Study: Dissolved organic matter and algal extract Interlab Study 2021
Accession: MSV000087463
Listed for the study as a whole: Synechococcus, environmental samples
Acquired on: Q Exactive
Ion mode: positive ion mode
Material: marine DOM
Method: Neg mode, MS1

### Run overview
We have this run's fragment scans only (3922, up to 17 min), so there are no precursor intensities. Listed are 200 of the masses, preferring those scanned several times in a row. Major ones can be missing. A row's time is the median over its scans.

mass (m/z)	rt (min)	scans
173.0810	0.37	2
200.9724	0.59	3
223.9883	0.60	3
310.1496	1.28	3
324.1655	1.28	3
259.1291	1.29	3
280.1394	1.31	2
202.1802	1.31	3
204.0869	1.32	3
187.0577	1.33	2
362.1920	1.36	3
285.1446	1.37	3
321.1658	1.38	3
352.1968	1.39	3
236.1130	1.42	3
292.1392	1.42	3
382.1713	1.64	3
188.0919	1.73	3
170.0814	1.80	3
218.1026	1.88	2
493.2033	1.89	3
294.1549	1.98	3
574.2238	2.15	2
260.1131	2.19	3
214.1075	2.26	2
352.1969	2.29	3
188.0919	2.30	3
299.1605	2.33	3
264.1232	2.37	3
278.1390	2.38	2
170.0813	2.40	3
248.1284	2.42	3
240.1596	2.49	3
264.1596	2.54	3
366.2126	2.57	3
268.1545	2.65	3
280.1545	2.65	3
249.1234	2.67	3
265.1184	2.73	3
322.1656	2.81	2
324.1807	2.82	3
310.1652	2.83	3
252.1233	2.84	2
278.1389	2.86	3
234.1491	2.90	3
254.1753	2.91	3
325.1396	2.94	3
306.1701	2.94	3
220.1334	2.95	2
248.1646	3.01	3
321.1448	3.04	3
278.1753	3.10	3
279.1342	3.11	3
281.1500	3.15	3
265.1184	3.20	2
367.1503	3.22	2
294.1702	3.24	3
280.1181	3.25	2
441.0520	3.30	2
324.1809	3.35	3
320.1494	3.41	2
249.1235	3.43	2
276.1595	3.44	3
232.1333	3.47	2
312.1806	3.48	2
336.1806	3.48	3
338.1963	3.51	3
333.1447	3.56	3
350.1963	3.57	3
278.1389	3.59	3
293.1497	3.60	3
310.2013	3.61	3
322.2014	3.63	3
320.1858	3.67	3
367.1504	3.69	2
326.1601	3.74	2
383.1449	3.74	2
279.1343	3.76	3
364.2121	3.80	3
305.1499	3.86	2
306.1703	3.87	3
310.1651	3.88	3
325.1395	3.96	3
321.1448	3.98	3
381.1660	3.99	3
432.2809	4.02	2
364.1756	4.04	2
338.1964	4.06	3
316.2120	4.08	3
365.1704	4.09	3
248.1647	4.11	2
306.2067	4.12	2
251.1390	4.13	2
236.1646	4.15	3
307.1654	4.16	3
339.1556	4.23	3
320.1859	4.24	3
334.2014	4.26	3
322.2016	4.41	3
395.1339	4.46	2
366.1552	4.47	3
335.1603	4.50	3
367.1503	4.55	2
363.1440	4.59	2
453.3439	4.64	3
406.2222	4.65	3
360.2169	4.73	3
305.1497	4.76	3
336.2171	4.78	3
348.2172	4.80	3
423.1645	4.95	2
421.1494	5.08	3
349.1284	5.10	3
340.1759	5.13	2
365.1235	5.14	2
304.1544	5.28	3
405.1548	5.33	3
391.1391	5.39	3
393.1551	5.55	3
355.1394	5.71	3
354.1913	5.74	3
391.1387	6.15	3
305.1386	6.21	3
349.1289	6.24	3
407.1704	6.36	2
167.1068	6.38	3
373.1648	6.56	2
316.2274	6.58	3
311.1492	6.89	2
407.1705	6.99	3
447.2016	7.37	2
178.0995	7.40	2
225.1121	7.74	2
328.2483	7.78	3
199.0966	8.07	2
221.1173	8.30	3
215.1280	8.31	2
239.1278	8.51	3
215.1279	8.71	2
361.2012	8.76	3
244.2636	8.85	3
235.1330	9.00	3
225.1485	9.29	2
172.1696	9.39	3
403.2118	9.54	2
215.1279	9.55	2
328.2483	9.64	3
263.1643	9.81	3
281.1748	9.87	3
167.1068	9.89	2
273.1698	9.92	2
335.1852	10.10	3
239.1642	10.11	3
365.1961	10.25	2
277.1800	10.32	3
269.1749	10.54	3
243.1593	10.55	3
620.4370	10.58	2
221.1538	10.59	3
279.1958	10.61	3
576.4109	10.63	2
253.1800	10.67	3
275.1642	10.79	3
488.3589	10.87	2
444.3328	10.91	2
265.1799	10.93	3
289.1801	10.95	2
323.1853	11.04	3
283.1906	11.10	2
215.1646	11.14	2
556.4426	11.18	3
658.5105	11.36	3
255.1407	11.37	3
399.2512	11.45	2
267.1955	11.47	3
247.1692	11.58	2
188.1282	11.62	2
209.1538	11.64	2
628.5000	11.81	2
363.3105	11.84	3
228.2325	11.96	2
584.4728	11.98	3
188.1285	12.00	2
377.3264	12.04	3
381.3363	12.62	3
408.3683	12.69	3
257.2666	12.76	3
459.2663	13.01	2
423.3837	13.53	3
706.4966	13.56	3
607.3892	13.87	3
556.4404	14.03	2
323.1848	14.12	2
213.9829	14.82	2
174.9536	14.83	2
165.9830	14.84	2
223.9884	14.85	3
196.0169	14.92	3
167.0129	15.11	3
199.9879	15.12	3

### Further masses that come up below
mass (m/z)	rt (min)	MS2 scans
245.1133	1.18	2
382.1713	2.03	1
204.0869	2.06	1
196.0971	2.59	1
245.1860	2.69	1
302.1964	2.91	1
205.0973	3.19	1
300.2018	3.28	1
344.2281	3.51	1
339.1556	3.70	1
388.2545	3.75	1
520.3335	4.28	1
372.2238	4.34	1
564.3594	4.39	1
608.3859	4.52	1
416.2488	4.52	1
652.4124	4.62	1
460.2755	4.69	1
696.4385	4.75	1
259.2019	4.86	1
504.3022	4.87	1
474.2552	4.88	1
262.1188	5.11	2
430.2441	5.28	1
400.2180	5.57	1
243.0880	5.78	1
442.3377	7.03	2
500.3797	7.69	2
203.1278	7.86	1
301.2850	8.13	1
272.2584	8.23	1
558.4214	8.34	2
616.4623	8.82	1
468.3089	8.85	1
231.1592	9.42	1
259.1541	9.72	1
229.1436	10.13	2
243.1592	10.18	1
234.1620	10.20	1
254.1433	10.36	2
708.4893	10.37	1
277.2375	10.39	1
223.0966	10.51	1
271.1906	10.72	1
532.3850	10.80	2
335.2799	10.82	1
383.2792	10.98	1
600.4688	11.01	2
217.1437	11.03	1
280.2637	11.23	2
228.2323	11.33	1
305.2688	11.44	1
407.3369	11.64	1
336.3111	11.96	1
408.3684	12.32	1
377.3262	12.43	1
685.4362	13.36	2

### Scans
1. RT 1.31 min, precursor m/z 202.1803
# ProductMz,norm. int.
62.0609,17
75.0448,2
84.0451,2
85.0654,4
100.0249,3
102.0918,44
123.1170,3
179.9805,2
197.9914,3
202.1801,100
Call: [M+H]+ of C11H23NO2, probably 4-Hydroxy-1-(2-hydroxyethyl)-2,2,6,6-tetramethylpiperidine, CC1(C)CC(O)CC(C)(C)N1CCO.
Ranked candidates for C11H23NO2 [M+H]+: 4-Hydroxy-1-(2-hydroxyethyl)-2,2,6,6-tetramethylpiperidine, CC1(C)CC(O)CC(C)(C)N1CCO, p=0.76 | 1-(2-hydroxyethyl)-2,2,5,6-tetramethylpiperidin-4-ol, CC1C(O)CC(C)(C)N(CCO)C1C, p=0.04 | 1-(2-hydroxyethyl)-2,2,5,5-tetramethylpiperidin-4-ol, CC1(C)CN(CCO)C(C)(C)CC1O, p=0.04 | none of these, p=0.16
Peaks: 202.1801 = C11H24NO2+ (precursor) | 123.1170 = C9H15+ | 102.0918 = C5H12NO+ | 85.0654 = C5H9O+ | 84.0451 = C4H6NO+ | 75.0448 = C3H7O2+ | 62.0609 = C2H8NO+

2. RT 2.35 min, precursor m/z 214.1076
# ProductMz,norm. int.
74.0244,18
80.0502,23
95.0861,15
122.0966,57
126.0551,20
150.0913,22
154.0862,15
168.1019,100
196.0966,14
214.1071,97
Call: C10H15NO4, seen as [M+H]+. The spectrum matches kainic acid, OC(=O)CC1C(C(=C)C)CNC1C(=O)O (MSI level 2).
Peaks: 214.1071 = C10H16NO4+ (precursor) | 196.0966 = C10H14NO3+ loss of H2O | 168.1019 = C9H14NO2+ loss of CH2O2 | 154.0862 = C8H12NO2+ (piece *C1C(C(=C)C)CNC1C(=O)O) | 150.0913 = C9H12NO+ loss of CH2O2 + H2O | 126.0551 = C6H8NO2+ loss of C4H8O2 | 122.0966 = C8H12N+ loss of C2H4O4 | 95.0861 = C7H11+ | 80.0502 = C5H6N+ | 74.0244 = C2H4NO2+

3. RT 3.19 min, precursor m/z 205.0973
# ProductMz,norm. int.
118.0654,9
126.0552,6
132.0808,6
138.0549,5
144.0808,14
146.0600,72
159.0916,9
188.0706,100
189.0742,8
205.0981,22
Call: Level 2: Tryptophan | C11H12N2O2 | [M+H]+ | NC(Cc1c[nH]c2ccccc12)C(=O)O Ambiguous: O=C(O)CNCc1c[nH]c2ccccc12 fits too.
Peaks: 205.0981 = C11H13N2O2+ (precursor) | 188.0706 = C11H10NO2+ loss of NH3 | 159.0916 = C10H11N2+ loss of CH2O2 | 146.0600 = C9H8NO+ loss of C2H5NO | 144.0808 = C10H10N+ loss of CH3NO2 | 132.0808 = C9H10N+ loss of C2H3NO2 | 118.0654 = C8H8N+ loss of C3H5NO2

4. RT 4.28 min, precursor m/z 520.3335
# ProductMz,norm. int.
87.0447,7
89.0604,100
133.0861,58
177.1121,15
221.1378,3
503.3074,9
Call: Neutral formula C22H46O12 ([M+NH4]+); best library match undecaethylene glycol, SMILES OCCOCCOCCOCCOCCOCCOCCOCCOCCOCCOCCO.
Peaks: 503.3074 = C22H47O12+ loss of NH3 | 177.1121 = C8H17O4+ (piece *CCOCCOCCOCCO) | 89.0604 = C4H9O2+ (piece *CCOCCO) | 87.0447 = C4H7O2+

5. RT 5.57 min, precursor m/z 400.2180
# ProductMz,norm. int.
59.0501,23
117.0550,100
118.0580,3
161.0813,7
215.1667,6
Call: [M+NH4]+ of C16H30O10; best candidate, uncertain: COC(=O)COCCOCCOCCOCCOCCOCC(=O)OC.
Ranked candidates for C16H30O10 [M+NH4]+: COC(=O)COCCOCCOCCOCCOCCOCC(=O)OC, p=0.57 | none of these, p=0.43
Peaks: 161.0813 = C7H13O4+ | 117.0550 = C5H9O3+ | 59.0501 = C3H7O+

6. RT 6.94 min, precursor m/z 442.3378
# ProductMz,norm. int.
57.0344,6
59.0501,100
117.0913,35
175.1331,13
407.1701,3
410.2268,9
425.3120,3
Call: [M+NH4]+ of C21H44O8; best candidate, uncertain: PPG (7), CC(O)COC(C)COC(C)COC(C)COC(C)COC(C)COC(C)CO.
Ranked candidates for C21H44O8 [M+NH4]+: PPG (7), CC(O)COC(C)COC(C)COC(C)COC(C)COC(C)COC(C)CO, p=0.68 | CC(O)COCC(C)OCC(C)OCC(C)OCC(C)OCC(C)OCC(C)O, p=0.05 | none of these, p=0.27
Peaks: 175.1331 = C9H19O3+ | 117.0913 = C6H13O2+ | 59.0501 = C3H7O+ | 57.0344 = C3H5O+

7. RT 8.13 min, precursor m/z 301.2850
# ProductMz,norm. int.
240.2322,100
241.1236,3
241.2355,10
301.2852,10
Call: Likely lauramidopropyl dimethylamine oxide, CCCCCCCCCCCC(=O)NCCC[N+](C)(C)[O-] or a close isomer (C17H36N2O2, [M+H]+). Likely class: Fatty Acyls.
Peaks: 301.2852 = C17H37N2O2+ (precursor) | 240.2322 = C15H30NO+ loss of C2H7NO

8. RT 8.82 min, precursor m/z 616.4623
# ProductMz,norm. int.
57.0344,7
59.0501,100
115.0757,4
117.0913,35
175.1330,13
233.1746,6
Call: [M+NH4]+ of C30H62O11, probably PPG (10), CC(O)COC(C)COC(C)COC(C)COC(C)COC(C)COC(C)COC(C)COC(C)COC(C)CO.
Ranked candidates for C30H62O11 [M+NH4]+: PPG (10), CC(O)COC(C)COC(C)COC(C)COC(C)COC(C)COC(C)COC(C)COC(C)COC(C)CO, p=0.80 | CC(O)COC(C)COC(C)COC(C)COC(C)COCC(C)OCC(C)OCC(C)OCC(C)OCC(C)O, p=0.06 | none of these, p=0.14
Peaks: 233.1746 = C12H25O4+ | 175.1330 = C9H19O3+ | 117.0913 = C6H13O2+ | 59.0501 = C3H7O+ | 57.0344 = C3H5O+

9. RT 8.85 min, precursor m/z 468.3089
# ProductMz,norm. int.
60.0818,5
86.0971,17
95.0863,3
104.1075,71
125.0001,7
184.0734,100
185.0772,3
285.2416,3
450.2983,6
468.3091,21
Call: Lipid: LPC 14:0 (C22H46NO7P, [M+H]+).
Peaks: 468.3091 = C22H47NO7P+ (precursor) | 450.2983 = C22H45NO6P+ loss of H2O | 184.0734 = C5H15NO4P+ | 125.0001 = C2H6O4P+ | 104.1075 = C5H14NO+ | 86.0971 = C5H12N+ | 60.0818 = C3H10N+

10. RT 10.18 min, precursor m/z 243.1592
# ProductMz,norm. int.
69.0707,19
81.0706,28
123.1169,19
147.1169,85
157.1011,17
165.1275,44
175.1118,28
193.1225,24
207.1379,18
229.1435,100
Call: Tentatively the lipid FA 12:2;O2 methyl ester (C13H22O4, [M+H]+).
Peaks: 229.1435 = C12H21O4+ loss of CH2 | 207.1379 = C13H19O2+ loss of 2 H2O | 193.1225 = C12H17O2+ | 175.1118 = C12H15O+ | 165.1275 = C11H17O+ loss of C2H6O3 | 157.1011 = C12H13+ | 147.1169 = C11H15+ | 123.1169 = C9H15+ | 81.0706 = C6H9+ | 69.0707 = C5H9+

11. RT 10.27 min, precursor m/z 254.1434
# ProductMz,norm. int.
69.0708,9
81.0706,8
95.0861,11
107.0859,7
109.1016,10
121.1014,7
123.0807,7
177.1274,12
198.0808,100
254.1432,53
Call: Best structure, with high confidence: Irgarol, CSc1nc(NC2CC2)nc(NC(C)(C)C)n1 (C11H19N5S, [M+H]+).
Ranked candidates for C11H19N5S [M+H]+: Irgarol, CSc1nc(NC2CC2)nc(NC(C)(C)C)n1, p=1.00 | none of these, p=0.00
Peaks: 254.1432 = C11H20N5S+ (precursor) | 198.0808 = C7H12N5S+ (piece *Nc1nc(NC2CC2)nc(SC)n1) | 177.1274 = C10H15N3+• | 109.1016 = C8H13+ | 107.0859 = C8H11+ | 95.0861 = C7H11+ | 81.0706 = C6H9+ | 69.0708 = C5H9+

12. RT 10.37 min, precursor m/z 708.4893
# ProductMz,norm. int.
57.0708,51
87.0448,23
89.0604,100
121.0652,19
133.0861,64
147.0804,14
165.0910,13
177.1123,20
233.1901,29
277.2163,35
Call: [M+NH4]+ of C36H66O12; best candidate, uncertain: Octoxynol-11, CC(C)(C)CC(C)(C)c1ccc(OCCOCCOCCOCCOCCOCCOCCOCCOCCOCCOCCO)cc1. Likely class: Benzene and substituted derivatives.
Ranked candidates for C36H66O12 [M+NH4]+: Octoxynol-11, CC(C)(C)CC(C)(C)c1ccc(OCCOCCOCCOCCOCCOCCOCCOCCOCCOCCOCCO)cc1, p=0.64 | CCCCCCCCc1ccc(OCCOCCOCCOCCOCCOCCOCCOCCOCCOCCOCCO)cc1, p=0.03 | none of these, p=0.33
Peaks: 277.2163 = C18H29O2+ | 233.1901 = C16H25O+ | 177.1123 = C8H17O4+ | 165.0910 = C10H13O2+ | 147.0804 = C10H11O+ | 121.0652 = C8H9O+ | 89.0604 = C4H9O2+ | 87.0448 = C4H7O2+ | 57.0708 = C4H9+

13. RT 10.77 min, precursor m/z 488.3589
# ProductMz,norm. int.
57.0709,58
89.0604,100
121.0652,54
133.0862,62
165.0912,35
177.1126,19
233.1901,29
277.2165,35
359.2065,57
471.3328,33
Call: [M+NH4]+ of C26H46O7, probably CC(C)(C)CC(C)(C)c1ccc(OCCOCCOCCOCCOCCOCCO)cc1.
Ranked candidates for C26H46O7 [M+NH4]+: CC(C)(C)CC(C)(C)c1ccc(OCCOCCOCCOCCOCCOCCO)cc1, p=0.78 | none of these, p=0.22
Peaks: 471.3328 = C26H47O7+ loss of NH3 | 359.2065 = C18H31O7+ (piece *c1ccc(OCCOCCOCCOCCOCCOCCO)cc1) | 233.1901 = C16H25O+ (piece *CCOc1ccc(C(C)(C)CC(C)(C)C)cc1) | 165.0912 = C10H13O2+ | 121.0652 = C8H9O+ | 57.0709 = C4H9+ (piece *C(C)(C)C)

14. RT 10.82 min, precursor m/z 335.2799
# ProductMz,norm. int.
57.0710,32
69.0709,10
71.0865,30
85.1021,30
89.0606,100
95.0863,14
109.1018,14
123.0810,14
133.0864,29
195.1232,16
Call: [M+H]+ of C18H38O5; a weak lead is 2-[2-[2-(2-decoxyethoxy)ethoxy]ethoxy]ethanol, CCCCCCCCCCOCCOCCOCCOCCO or something close to it.
Peaks: 195.1232 = C8H19O5+ | 109.1018 = C8H13+ | 95.0863 = C7H11+ | 85.1021 = C6H13+ | 71.0865 = C5H11+ | 69.0709 = C5H9+ | 57.0710 = C4H9+

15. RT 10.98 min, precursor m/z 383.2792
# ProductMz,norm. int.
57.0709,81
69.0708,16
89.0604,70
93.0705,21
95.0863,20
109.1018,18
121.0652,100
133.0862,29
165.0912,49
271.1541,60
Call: [M+H]+ of C22H38O5, probably Triton X-45(n=4), CC(C)(C)CC(C)(C)c1ccc(OCCOCCOCCOCCO)cc1.
Ranked candidates for C22H38O5 [M+H]+: Triton X-45(n=4), CC(C)(C)CC(C)(C)c1ccc(OCCOCCOCCOCCO)cc1, p=0.73 | none of these, p=0.27
Peaks: 271.1541 = C14H23O5+ (piece *c1ccc(OCCOCCOCCOCCO)cc1) | 165.0912 = C10H13O2+ | 121.0652 = C8H9O+ | 109.1018 = C8H13+ | 95.0863 = C7H11+ | 93.0705 = C7H9+ | 69.0708 = C5H9+ | 57.0709 = C4H9+ (piece *C(C)(C)C)

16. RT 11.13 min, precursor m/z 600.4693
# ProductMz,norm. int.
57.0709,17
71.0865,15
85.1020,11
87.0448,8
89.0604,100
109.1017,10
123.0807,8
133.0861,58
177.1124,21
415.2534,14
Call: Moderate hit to Polidocanol, C(CCCCCCCC)CCCOCCOCCOCCOCCOCCOCCOCCOCCOCCO; C30H62O10 as [M+NH4]+. The formula is firmer than the structure. Branching and double-bond position are not determined by this spectrum.
Peaks: 177.1124 = C8H17O4+ | 89.0604 = C4H9O2+ | 87.0448 = C4H7O2+ | 85.1020 = C6H13+ | 71.0865 = C5H11+ | 57.0709 = C4H9+

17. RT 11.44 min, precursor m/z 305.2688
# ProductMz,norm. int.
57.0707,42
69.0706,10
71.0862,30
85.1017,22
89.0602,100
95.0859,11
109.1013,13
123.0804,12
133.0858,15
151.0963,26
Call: [M+H]+ of C17H36O4; a weak lead is 2-[2-(2-undecoxyethoxy)ethoxy]ethanol, CCCCCCCCCCCOCCOCCOCCO or something close to it.
Peaks: 151.0963 = C6H15O4+ | 109.1013 = C8H13+ | 95.0859 = C7H11+ | 85.1017 = C6H13+ | 71.0862 = C5H11+ | 69.0706 = C5H9+ | 57.0707 = C4H9+

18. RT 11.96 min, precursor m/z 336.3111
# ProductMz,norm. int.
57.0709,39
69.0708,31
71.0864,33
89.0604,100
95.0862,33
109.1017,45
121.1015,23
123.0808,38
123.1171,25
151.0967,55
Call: Likely Triethylene Glycol Monododecyl Ether, CCCCCCCCCCCCOCCOCCOCCO or a close isomer (C18H38O4, [M+NH4]+).
Ranked candidates for C18H38O4 [M+NH4]+: Triethylene Glycol Monododecyl Ether, CCCCCCCCCCCCOCCOCCOCCO, p=0.46 | none of these, p=0.54
Peaks: 151.0967 = C6H15O4+ | 123.1171 = C9H15+ | 109.1017 = C8H13+ | 95.0862 = C7H11+ | 71.0864 = C5H11+ | 69.0708 = C5H9+ | 57.0709 = C4H9+

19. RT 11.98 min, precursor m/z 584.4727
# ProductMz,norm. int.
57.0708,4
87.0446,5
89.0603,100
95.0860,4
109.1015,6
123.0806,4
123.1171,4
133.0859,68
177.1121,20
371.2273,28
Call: [M+NH4]+ of C30H62O9; a weak lead is CCCCCCCCCCCCCCOCCOCCOCCOCCOCCOCCOCCOCCO or something close to it. Likely class: Organooxygen compounds.
Peaks: 177.1121 = C8H17O4+ | 123.1171 = C9H15+ | 109.1015 = C8H13+ | 95.0860 = C7H11+ | 89.0603 = C4H9O2+ | 87.0446 = C4H7O2+ | 57.0708 = C4H9+

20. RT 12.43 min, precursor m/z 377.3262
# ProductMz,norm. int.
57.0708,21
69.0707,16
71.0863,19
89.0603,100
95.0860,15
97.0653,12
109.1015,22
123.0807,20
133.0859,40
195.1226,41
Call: [M+H]+ of C21H44O5; a weak lead is 2-[2-[2-(2-tridecoxyethoxy)ethoxy]ethoxy]ethanol, CCCCCCCCCCCCCOCCOCCOCCOCCO or something close to it.
Peaks: 195.1226 = C8H19O5+ | 109.1015 = C8H13+ | 97.0653 = C6H9O+ | 95.0860 = C7H11+ | 71.0863 = C5H11+ | 69.0707 = C5H9+ | 57.0708 = C4H9+

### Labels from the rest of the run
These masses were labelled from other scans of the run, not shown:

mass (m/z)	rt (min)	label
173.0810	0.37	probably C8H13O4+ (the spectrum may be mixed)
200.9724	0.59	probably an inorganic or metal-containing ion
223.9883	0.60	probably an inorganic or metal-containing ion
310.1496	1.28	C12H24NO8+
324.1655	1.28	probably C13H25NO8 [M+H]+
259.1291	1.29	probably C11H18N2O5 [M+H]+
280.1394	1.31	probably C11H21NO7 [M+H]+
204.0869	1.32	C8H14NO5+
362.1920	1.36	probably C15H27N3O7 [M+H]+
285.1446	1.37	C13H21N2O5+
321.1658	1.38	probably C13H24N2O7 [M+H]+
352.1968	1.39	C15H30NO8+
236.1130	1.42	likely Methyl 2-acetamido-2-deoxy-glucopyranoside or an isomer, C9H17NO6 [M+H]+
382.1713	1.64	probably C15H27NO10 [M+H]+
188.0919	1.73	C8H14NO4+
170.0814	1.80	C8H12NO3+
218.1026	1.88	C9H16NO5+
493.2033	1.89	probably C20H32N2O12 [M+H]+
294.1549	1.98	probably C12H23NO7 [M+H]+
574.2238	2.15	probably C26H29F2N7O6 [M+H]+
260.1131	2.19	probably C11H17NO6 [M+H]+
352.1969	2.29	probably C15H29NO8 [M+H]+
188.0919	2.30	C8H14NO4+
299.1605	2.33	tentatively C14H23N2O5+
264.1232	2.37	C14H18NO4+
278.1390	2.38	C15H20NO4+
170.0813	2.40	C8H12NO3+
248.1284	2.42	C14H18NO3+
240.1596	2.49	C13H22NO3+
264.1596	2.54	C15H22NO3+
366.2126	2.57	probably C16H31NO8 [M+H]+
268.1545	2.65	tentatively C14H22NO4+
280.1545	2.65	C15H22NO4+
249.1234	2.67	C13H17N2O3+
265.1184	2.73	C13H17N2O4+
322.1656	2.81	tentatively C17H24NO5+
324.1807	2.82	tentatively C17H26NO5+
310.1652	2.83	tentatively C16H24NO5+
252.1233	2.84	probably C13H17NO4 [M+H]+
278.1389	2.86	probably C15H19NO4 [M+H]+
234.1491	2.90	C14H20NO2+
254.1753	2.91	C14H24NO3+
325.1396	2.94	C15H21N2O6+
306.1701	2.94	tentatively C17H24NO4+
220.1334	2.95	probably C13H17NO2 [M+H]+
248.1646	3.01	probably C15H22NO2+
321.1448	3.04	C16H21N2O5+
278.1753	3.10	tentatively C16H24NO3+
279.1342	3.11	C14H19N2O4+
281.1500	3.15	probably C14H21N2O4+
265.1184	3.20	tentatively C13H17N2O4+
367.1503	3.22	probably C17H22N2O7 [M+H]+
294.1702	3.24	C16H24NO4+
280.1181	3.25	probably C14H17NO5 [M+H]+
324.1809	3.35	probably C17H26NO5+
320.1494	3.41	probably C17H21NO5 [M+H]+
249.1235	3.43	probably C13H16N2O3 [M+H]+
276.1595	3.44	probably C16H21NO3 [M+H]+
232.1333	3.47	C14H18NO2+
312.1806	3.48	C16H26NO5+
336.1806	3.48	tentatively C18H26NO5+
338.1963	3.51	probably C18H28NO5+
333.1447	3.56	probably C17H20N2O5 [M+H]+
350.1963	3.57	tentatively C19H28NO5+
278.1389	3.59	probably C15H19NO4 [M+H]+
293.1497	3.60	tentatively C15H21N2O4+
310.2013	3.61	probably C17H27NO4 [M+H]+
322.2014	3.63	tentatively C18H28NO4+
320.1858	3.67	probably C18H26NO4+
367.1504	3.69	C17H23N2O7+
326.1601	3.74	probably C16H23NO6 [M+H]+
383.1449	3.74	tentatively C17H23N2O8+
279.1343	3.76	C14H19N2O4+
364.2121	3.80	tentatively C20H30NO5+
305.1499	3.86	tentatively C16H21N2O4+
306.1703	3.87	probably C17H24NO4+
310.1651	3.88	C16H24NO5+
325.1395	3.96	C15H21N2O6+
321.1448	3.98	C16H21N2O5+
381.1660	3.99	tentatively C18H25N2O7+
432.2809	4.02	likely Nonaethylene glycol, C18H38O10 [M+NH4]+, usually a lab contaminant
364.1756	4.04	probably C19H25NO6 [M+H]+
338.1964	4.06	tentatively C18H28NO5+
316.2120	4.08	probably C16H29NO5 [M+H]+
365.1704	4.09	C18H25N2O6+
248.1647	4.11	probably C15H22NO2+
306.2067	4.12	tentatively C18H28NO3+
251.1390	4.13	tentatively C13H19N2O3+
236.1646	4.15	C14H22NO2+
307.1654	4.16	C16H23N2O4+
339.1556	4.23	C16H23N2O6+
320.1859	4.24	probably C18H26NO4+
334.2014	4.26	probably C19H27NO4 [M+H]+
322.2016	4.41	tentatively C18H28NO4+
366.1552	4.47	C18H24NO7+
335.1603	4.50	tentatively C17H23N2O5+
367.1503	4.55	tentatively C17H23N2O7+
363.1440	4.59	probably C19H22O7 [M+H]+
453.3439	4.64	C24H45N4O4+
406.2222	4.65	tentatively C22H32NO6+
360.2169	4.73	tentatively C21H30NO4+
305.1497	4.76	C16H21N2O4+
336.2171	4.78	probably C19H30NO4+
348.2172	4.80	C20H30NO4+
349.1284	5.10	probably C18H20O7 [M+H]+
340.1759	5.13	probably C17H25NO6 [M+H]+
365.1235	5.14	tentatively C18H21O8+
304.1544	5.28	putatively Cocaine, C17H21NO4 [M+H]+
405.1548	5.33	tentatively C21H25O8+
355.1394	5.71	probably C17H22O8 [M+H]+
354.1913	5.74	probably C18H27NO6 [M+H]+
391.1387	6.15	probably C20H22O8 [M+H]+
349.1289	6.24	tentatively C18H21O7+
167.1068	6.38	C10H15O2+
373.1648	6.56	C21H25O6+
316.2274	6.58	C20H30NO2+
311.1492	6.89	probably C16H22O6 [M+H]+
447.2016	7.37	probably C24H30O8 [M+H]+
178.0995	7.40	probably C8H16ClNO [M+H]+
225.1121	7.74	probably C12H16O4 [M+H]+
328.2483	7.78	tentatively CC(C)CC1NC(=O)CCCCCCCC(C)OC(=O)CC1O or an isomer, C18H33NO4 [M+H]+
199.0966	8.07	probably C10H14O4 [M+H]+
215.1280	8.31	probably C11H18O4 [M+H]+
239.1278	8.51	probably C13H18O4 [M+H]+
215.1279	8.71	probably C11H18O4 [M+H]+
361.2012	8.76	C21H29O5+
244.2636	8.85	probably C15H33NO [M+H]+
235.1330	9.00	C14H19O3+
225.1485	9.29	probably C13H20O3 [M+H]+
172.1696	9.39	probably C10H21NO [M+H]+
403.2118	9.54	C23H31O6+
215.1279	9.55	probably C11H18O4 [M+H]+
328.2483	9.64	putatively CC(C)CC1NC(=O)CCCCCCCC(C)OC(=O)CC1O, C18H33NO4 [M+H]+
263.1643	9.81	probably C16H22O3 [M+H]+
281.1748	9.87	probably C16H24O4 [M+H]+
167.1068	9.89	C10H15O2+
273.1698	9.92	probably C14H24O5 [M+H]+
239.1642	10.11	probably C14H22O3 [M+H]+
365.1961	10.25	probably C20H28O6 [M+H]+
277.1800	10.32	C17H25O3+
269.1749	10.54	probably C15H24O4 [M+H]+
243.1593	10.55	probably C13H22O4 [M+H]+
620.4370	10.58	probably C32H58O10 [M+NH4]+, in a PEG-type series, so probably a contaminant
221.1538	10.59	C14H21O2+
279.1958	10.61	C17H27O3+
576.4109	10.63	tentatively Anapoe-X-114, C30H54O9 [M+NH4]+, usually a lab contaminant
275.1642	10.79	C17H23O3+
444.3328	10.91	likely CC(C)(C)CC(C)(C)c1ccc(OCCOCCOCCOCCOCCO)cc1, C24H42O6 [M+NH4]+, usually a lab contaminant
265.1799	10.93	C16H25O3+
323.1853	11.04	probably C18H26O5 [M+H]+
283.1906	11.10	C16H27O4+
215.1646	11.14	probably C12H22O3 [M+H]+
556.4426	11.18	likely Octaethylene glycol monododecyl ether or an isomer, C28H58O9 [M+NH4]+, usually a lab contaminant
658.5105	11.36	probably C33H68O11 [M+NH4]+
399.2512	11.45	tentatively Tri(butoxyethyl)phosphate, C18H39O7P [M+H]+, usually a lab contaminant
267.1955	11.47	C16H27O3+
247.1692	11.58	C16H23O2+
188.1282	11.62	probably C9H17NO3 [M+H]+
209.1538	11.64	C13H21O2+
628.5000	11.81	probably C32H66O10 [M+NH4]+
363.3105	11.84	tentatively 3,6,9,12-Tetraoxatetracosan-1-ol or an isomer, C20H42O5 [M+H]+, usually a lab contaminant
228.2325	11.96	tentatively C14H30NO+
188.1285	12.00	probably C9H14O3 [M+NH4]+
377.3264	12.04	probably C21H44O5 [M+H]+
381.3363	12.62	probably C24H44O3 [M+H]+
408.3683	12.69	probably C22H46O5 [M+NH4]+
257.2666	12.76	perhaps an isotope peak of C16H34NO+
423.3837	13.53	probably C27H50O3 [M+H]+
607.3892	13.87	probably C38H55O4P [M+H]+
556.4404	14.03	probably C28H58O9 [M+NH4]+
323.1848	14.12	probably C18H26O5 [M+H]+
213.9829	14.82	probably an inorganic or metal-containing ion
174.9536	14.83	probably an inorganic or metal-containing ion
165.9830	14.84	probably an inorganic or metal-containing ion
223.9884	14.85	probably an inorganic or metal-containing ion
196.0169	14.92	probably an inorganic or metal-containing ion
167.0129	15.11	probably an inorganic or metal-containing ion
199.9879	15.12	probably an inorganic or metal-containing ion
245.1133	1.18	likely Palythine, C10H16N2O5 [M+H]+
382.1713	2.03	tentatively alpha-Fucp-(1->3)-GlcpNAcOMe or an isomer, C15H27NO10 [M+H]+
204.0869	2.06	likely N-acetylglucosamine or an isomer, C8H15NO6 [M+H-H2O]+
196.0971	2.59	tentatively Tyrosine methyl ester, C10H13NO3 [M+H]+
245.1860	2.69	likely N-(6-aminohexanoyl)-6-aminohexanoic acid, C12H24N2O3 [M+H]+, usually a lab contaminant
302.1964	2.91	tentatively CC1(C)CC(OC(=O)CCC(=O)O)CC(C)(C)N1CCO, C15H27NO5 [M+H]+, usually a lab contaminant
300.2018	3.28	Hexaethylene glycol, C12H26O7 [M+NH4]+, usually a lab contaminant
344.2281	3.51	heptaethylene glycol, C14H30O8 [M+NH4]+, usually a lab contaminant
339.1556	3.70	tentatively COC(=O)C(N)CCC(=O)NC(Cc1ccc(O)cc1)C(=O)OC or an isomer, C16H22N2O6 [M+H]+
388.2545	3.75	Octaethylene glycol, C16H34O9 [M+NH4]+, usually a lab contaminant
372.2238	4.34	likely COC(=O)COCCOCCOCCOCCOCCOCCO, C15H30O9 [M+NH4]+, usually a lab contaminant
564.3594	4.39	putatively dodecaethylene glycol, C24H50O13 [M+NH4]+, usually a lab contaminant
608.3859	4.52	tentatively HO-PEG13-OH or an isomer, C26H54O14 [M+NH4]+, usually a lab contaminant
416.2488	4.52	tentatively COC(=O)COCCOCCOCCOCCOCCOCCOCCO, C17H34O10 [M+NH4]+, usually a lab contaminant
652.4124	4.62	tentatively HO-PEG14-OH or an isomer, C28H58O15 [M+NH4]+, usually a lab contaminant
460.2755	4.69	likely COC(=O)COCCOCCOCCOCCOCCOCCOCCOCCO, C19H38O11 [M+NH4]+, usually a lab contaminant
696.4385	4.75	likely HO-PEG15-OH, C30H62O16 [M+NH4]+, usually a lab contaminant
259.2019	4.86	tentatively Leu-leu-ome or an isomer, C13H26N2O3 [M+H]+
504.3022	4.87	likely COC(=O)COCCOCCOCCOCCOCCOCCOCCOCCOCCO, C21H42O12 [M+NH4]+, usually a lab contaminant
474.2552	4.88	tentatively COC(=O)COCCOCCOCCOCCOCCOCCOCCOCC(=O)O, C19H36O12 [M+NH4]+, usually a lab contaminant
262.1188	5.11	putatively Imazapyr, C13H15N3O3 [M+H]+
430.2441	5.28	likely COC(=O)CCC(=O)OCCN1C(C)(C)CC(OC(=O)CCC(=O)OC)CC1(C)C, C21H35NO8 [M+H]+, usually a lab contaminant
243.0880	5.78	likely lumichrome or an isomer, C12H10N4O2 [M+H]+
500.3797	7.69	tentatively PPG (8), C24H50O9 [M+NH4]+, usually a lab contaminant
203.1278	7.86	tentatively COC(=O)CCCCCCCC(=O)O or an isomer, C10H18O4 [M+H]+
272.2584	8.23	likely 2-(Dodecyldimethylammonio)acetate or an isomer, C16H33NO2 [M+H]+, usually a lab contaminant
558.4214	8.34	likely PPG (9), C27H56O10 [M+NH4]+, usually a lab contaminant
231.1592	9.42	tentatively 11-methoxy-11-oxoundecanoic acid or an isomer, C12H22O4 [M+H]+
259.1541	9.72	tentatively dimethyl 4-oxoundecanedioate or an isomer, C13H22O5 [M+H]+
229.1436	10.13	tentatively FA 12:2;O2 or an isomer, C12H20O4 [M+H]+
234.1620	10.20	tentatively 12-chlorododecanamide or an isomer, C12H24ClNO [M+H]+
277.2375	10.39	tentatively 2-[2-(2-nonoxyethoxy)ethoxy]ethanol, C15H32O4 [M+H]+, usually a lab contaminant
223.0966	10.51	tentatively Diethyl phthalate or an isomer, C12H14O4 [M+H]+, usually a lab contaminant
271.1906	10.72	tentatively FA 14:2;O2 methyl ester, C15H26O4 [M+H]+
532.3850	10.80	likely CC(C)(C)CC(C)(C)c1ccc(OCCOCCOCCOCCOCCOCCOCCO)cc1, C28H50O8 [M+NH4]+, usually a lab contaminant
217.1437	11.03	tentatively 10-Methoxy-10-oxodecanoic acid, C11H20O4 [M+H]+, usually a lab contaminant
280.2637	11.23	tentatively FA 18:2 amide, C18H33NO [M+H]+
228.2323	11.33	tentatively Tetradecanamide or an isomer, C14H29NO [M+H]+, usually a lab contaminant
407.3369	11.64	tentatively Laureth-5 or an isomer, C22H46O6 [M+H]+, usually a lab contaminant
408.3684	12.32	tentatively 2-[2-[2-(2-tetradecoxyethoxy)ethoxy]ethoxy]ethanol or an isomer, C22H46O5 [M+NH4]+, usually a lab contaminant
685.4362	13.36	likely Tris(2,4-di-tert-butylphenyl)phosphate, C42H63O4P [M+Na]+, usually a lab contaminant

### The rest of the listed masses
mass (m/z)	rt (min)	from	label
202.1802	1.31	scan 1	likely 4-Hydroxy-1-(2-hydroxyethyl)-2,2,6,6-tetramethylpiperidine, C11H23NO2 [M+H]+, usually a lab contaminant
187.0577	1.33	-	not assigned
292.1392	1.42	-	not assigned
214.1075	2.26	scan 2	putatively kainic acid, C10H15NO4 [M+H]+
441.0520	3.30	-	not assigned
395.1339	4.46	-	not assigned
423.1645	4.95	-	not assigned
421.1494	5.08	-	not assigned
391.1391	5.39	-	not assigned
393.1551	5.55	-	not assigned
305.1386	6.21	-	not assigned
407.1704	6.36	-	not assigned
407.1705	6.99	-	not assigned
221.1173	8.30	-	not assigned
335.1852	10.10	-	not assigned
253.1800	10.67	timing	probably [M+H-H2O]+ of the molecule that gives 271.1906 (tentatively FA 14:2;O2 methyl ester)
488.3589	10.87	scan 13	likely CC(C)(C)CC(C)(C)c1ccc(OCCOCCOCCOCCOCCOCCO)cc1, C26H46O7 [M+NH4]+, usually a lab contaminant
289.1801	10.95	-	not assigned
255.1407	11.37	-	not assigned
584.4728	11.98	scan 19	tentatively CCCCCCCCCCCCCCOCCOCCOCCOCCOCCOCCOCCOCCO or an isomer, C30H62O9 [M+NH4]+, usually a lab contaminant
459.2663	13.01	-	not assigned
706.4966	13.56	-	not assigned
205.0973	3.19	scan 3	putatively Tryptophan or an isomer, C11H12N2O2 [M+H]+
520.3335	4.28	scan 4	putatively undecaethylene glycol, C22H46O12 [M+NH4]+, usually a lab contaminant
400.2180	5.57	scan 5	tentatively COC(=O)COCCOCCOCCOCCOCCOCC(=O)OC, C16H30O10 [M+NH4]+, usually a lab contaminant
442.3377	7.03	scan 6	tentatively PPG (7), C21H44O8 [M+NH4]+, usually a lab contaminant
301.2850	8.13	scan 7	likely lauramidopropyl dimethylamine oxide or an isomer, C17H36N2O2 [M+H]+, usually a lab contaminant
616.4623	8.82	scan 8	likely PPG (10), C30H62O11 [M+NH4]+, usually a lab contaminant
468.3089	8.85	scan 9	LPC 14:0, C22H46NO7P [M+H]+
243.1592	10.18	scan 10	tentatively FA 12:2;O2 methyl ester, C13H22O4 [M+H]+
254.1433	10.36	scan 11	Irgarol, C11H19N5S [M+H]+
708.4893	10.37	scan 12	tentatively Octoxynol-11, C36H66O12 [M+NH4]+, usually a lab contaminant
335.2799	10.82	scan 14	tentatively 2-[2-[2-(2-decoxyethoxy)ethoxy]ethoxy]ethanol or an isomer, C18H38O5 [M+H]+, usually a lab contaminant
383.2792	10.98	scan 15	likely Triton X-45(n=4), C22H38O5 [M+H]+, usually a lab contaminant
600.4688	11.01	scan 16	tentatively Polidocanol or an isomer, C30H62O10 [M+NH4]+, usually a lab contaminant
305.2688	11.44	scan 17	tentatively 2-[2-(2-undecoxyethoxy)ethoxy]ethanol or an isomer, C17H36O4 [M+H]+, usually a lab contaminant
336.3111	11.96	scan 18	likely Triethylene Glycol Monododecyl Ether or an isomer, C18H38O4 [M+NH4]+, usually a lab contaminant
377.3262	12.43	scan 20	tentatively 2-[2-[2-(2-tridecoxyethoxy)ethoxy]ethoxy]ethanol or an isomer, C21H44O5 [M+H]+, usually a lab contaminant

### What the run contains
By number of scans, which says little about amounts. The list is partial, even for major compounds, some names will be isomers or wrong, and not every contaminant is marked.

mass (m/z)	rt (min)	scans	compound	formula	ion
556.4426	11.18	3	likely Octaethylene glycol monododecyl ether or an isomer, usually a lab contaminant	C28H58O9	[M+NH4]+
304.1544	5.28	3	putatively Cocaine	C17H21NO4	[M+H]+
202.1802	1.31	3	likely 4-Hydroxy-1-(2-hydroxyethyl)-2,2,6,6-tetramethylpiperidine, usually a lab contaminant	C11H23NO2	[M+H]+
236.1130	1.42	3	likely Methyl 2-acetamido-2-deoxy-glucopyranoside or an isomer	C9H17NO6	[M+H]+
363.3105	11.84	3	tentatively 3,6,9,12-Tetraoxatetracosan-1-ol or an isomer, usually a lab contaminant	C20H42O5	[M+H]+
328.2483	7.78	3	tentatively CC(C)CC1NC(=O)CCCCCCCC(C)OC(=O)CC1O or an isomer	C18H33NO4	[M+H]+
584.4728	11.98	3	tentatively CCCCCCCCCCCCCCOCCOCCOCCOCCOCCOCCOCCOCCO or an isomer, usually a lab contaminant	C30H62O9	[M+NH4]+
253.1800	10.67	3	tentatively FA 14:2;O2 methyl ester	C15H26O4	probably [M+H-H2O]+
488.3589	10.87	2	likely CC(C)(C)CC(C)(C)c1ccc(OCCOCCOCCOCCOCCOCCO)cc1, usually a lab contaminant	C26H46O7	[M+NH4]+
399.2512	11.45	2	tentatively Tri(butoxyethyl)phosphate, usually a lab contaminant	C18H39O7P	[M+H]+
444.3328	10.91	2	likely CC(C)(C)CC(C)(C)c1ccc(OCCOCCOCCOCCOCCO)cc1, usually a lab contaminant	C24H42O6	[M+NH4]+
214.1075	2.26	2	putatively kainic acid	C10H15NO4	[M+H]+
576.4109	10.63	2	tentatively Anapoe-X-114, usually a lab contaminant	C30H54O9	[M+NH4]+
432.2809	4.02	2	likely Nonaethylene glycol, usually a lab contaminant	C18H38O10	[M+NH4]+
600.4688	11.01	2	tentatively Polidocanol or an isomer, usually a lab contaminant	C30H62O10	[M+NH4]+
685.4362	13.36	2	likely Tris(2,4-di-tert-butylphenyl)phosphate, usually a lab contaminant	C42H63O4P	[M+Na]+
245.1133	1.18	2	likely Palythine	C10H16N2O5	[M+H]+
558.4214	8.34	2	likely PPG (9), usually a lab contaminant	C27H56O10	[M+NH4]+
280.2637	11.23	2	tentatively FA 18:2 amide	C18H33NO	[M+H]+
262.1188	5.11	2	putatively Imazapyr	C13H15N3O3	[M+H]+
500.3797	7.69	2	tentatively PPG (8), usually a lab contaminant	C24H50O9	[M+NH4]+
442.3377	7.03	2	tentatively PPG (7), usually a lab contaminant	C21H44O8	[M+NH4]+
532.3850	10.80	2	likely CC(C)(C)CC(C)(C)c1ccc(OCCOCCOCCOCCOCCOCCOCCO)cc1, usually a lab contaminant	C28H50O8	[M+NH4]+
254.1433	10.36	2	Irgarol	C11H19N5S	[M+H]+
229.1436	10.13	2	tentatively FA 12:2;O2 or an isomer	C12H20O4	[M+H]+
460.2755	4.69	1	likely COC(=O)COCCOCCOCCOCCOCCOCCOCCOCCO, usually a lab contaminant	C19H38O11	[M+NH4]+
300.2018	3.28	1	Hexaethylene glycol, usually a lab contaminant	C12H26O7	[M+NH4]+
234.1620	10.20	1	tentatively 12-chlorododecanamide or an isomer	C12H24ClNO	[M+H]+
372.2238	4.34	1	likely COC(=O)COCCOCCOCCOCCOCCOCCO, usually a lab contaminant	C15H30O9	[M+NH4]+
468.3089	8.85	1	LPC 14:0	C22H46NO7P	[M+H]+
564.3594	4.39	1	putatively dodecaethylene glycol, usually a lab contaminant	C24H50O13	[M+NH4]+
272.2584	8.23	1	likely 2-(Dodecyldimethylammonio)acetate or an isomer, usually a lab contaminant	C16H33NO2	[M+H]+
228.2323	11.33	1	tentatively Tetradecanamide or an isomer, usually a lab contaminant	C14H29NO	[M+H]+
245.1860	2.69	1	likely N-(6-aminohexanoyl)-6-aminohexanoic acid, usually a lab contaminant	C12H24N2O3	[M+H]+
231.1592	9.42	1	tentatively 11-methoxy-11-oxoundecanoic acid or an isomer	C12H22O4	[M+H]+
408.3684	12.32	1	tentatively 2-[2-[2-(2-tetradecoxyethoxy)ethoxy]ethoxy]ethanol or an isomer, usually a lab contaminant	C22H46O5	[M+NH4]+
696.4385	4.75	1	likely HO-PEG15-OH, usually a lab contaminant	C30H62O16	[M+NH4]+
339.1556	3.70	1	tentatively COC(=O)C(N)CCC(=O)NC(Cc1ccc(O)cc1)C(=O)OC or an isomer	C16H22N2O6	[M+H]+
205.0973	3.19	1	putatively Tryptophan or an isomer	C11H12N2O2	[M+H]+
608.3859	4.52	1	tentatively HO-PEG13-OH or an isomer, usually a lab contaminant	C26H54O14	[M+NH4]+
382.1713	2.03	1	tentatively alpha-Fucp-(1->3)-GlcpNAcOMe or an isomer	C15H27NO10	[M+H]+
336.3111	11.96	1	likely Triethylene Glycol Monododecyl Ether or an isomer, usually a lab contaminant	C18H38O4	[M+NH4]+
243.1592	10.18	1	tentatively FA 12:2;O2 methyl ester	C13H22O4	[M+H]+
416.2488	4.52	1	tentatively COC(=O)COCCOCCOCCOCCOCCOCCOCCO, usually a lab contaminant	C17H34O10	[M+NH4]+
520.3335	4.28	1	putatively undecaethylene glycol, usually a lab contaminant	C22H46O12	[M+NH4]+
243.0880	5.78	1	likely lumichrome or an isomer	C12H10N4O2	[M+H]+
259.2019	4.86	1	tentatively Leu-leu-ome or an isomer	C13H26N2O3	[M+H]+
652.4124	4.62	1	tentatively HO-PEG14-OH or an isomer, usually a lab contaminant	C28H58O15	[M+NH4]+
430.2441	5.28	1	likely COC(=O)CCC(=O)OCCN1C(C)(C)CC(OC(=O)CCC(=O)OC)CC1(C)C, usually a lab contaminant	C21H35NO8	[M+H]+
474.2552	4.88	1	tentatively COC(=O)COCCOCCOCCOCCOCCOCCOCCOCC(=O)O, usually a lab contaminant	C19H36O12	[M+NH4]+
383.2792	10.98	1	likely Triton X-45(n=4), usually a lab contaminant	C22H38O5	[M+H]+
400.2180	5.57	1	tentatively COC(=O)COCCOCCOCCOCCOCCOCC(=O)OC, usually a lab contaminant	C16H30O10	[M+NH4]+
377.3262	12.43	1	tentatively 2-[2-[2-(2-tridecoxyethoxy)ethoxy]ethoxy]ethanol or an isomer, usually a lab contaminant	C21H44O5	[M+H]+
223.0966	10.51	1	tentatively Diethyl phthalate or an isomer, usually a lab contaminant	C12H14O4	[M+H]+
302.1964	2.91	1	tentatively CC1(C)CC(OC(=O)CCC(=O)O)CC(C)(C)N1CCO, usually a lab contaminant	C15H27NO5	[M+H]+
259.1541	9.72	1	tentatively dimethyl 4-oxoundecanedioate or an isomer	C13H22O5	[M+H]+
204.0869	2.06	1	likely N-acetylglucosamine or an isomer	C8H15NO6	[M+H-H2O]+
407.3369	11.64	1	tentatively Laureth-5 or an isomer, usually a lab contaminant	C22H46O6	[M+H]+
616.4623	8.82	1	likely PPG (10), usually a lab contaminant	C30H62O11	[M+NH4]+
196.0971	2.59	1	tentatively Tyrosine methyl ester	C10H13NO3	[M+H]+
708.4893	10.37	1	tentatively Octoxynol-11, usually a lab contaminant	C36H66O12	[M+NH4]+
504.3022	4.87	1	likely COC(=O)COCCOCCOCCOCCOCCOCCOCCOCCOCCO, usually a lab contaminant	C21H42O12	[M+NH4]+
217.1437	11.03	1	tentatively 10-Methoxy-10-oxodecanoic acid, usually a lab contaminant	C11H20O4	[M+H]+
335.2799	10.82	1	tentatively 2-[2-[2-(2-decoxyethoxy)ethoxy]ethoxy]ethanol or an isomer, usually a lab contaminant	C18H38O5	[M+H]+
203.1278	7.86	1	tentatively COC(=O)CCCCCCCC(=O)O or an isomer	C10H18O4	[M+H]+
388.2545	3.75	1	Octaethylene glycol, usually a lab contaminant	C16H34O9	[M+NH4]+
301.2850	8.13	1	likely lauramidopropyl dimethylamine oxide or an isomer, usually a lab contaminant	C17H36N2O2	[M+H]+
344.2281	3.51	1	heptaethylene glycol, usually a lab contaminant	C14H30O8	[M+NH4]+
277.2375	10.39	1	tentatively 2-[2-(2-nonoxyethoxy)ethoxy]ethanol, usually a lab contaminant	C15H32O4	[M+H]+
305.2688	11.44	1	tentatively 2-[2-(2-undecoxyethoxy)ethoxy]ethanol or an isomer, usually a lab contaminant	C17H36O4	[M+H]+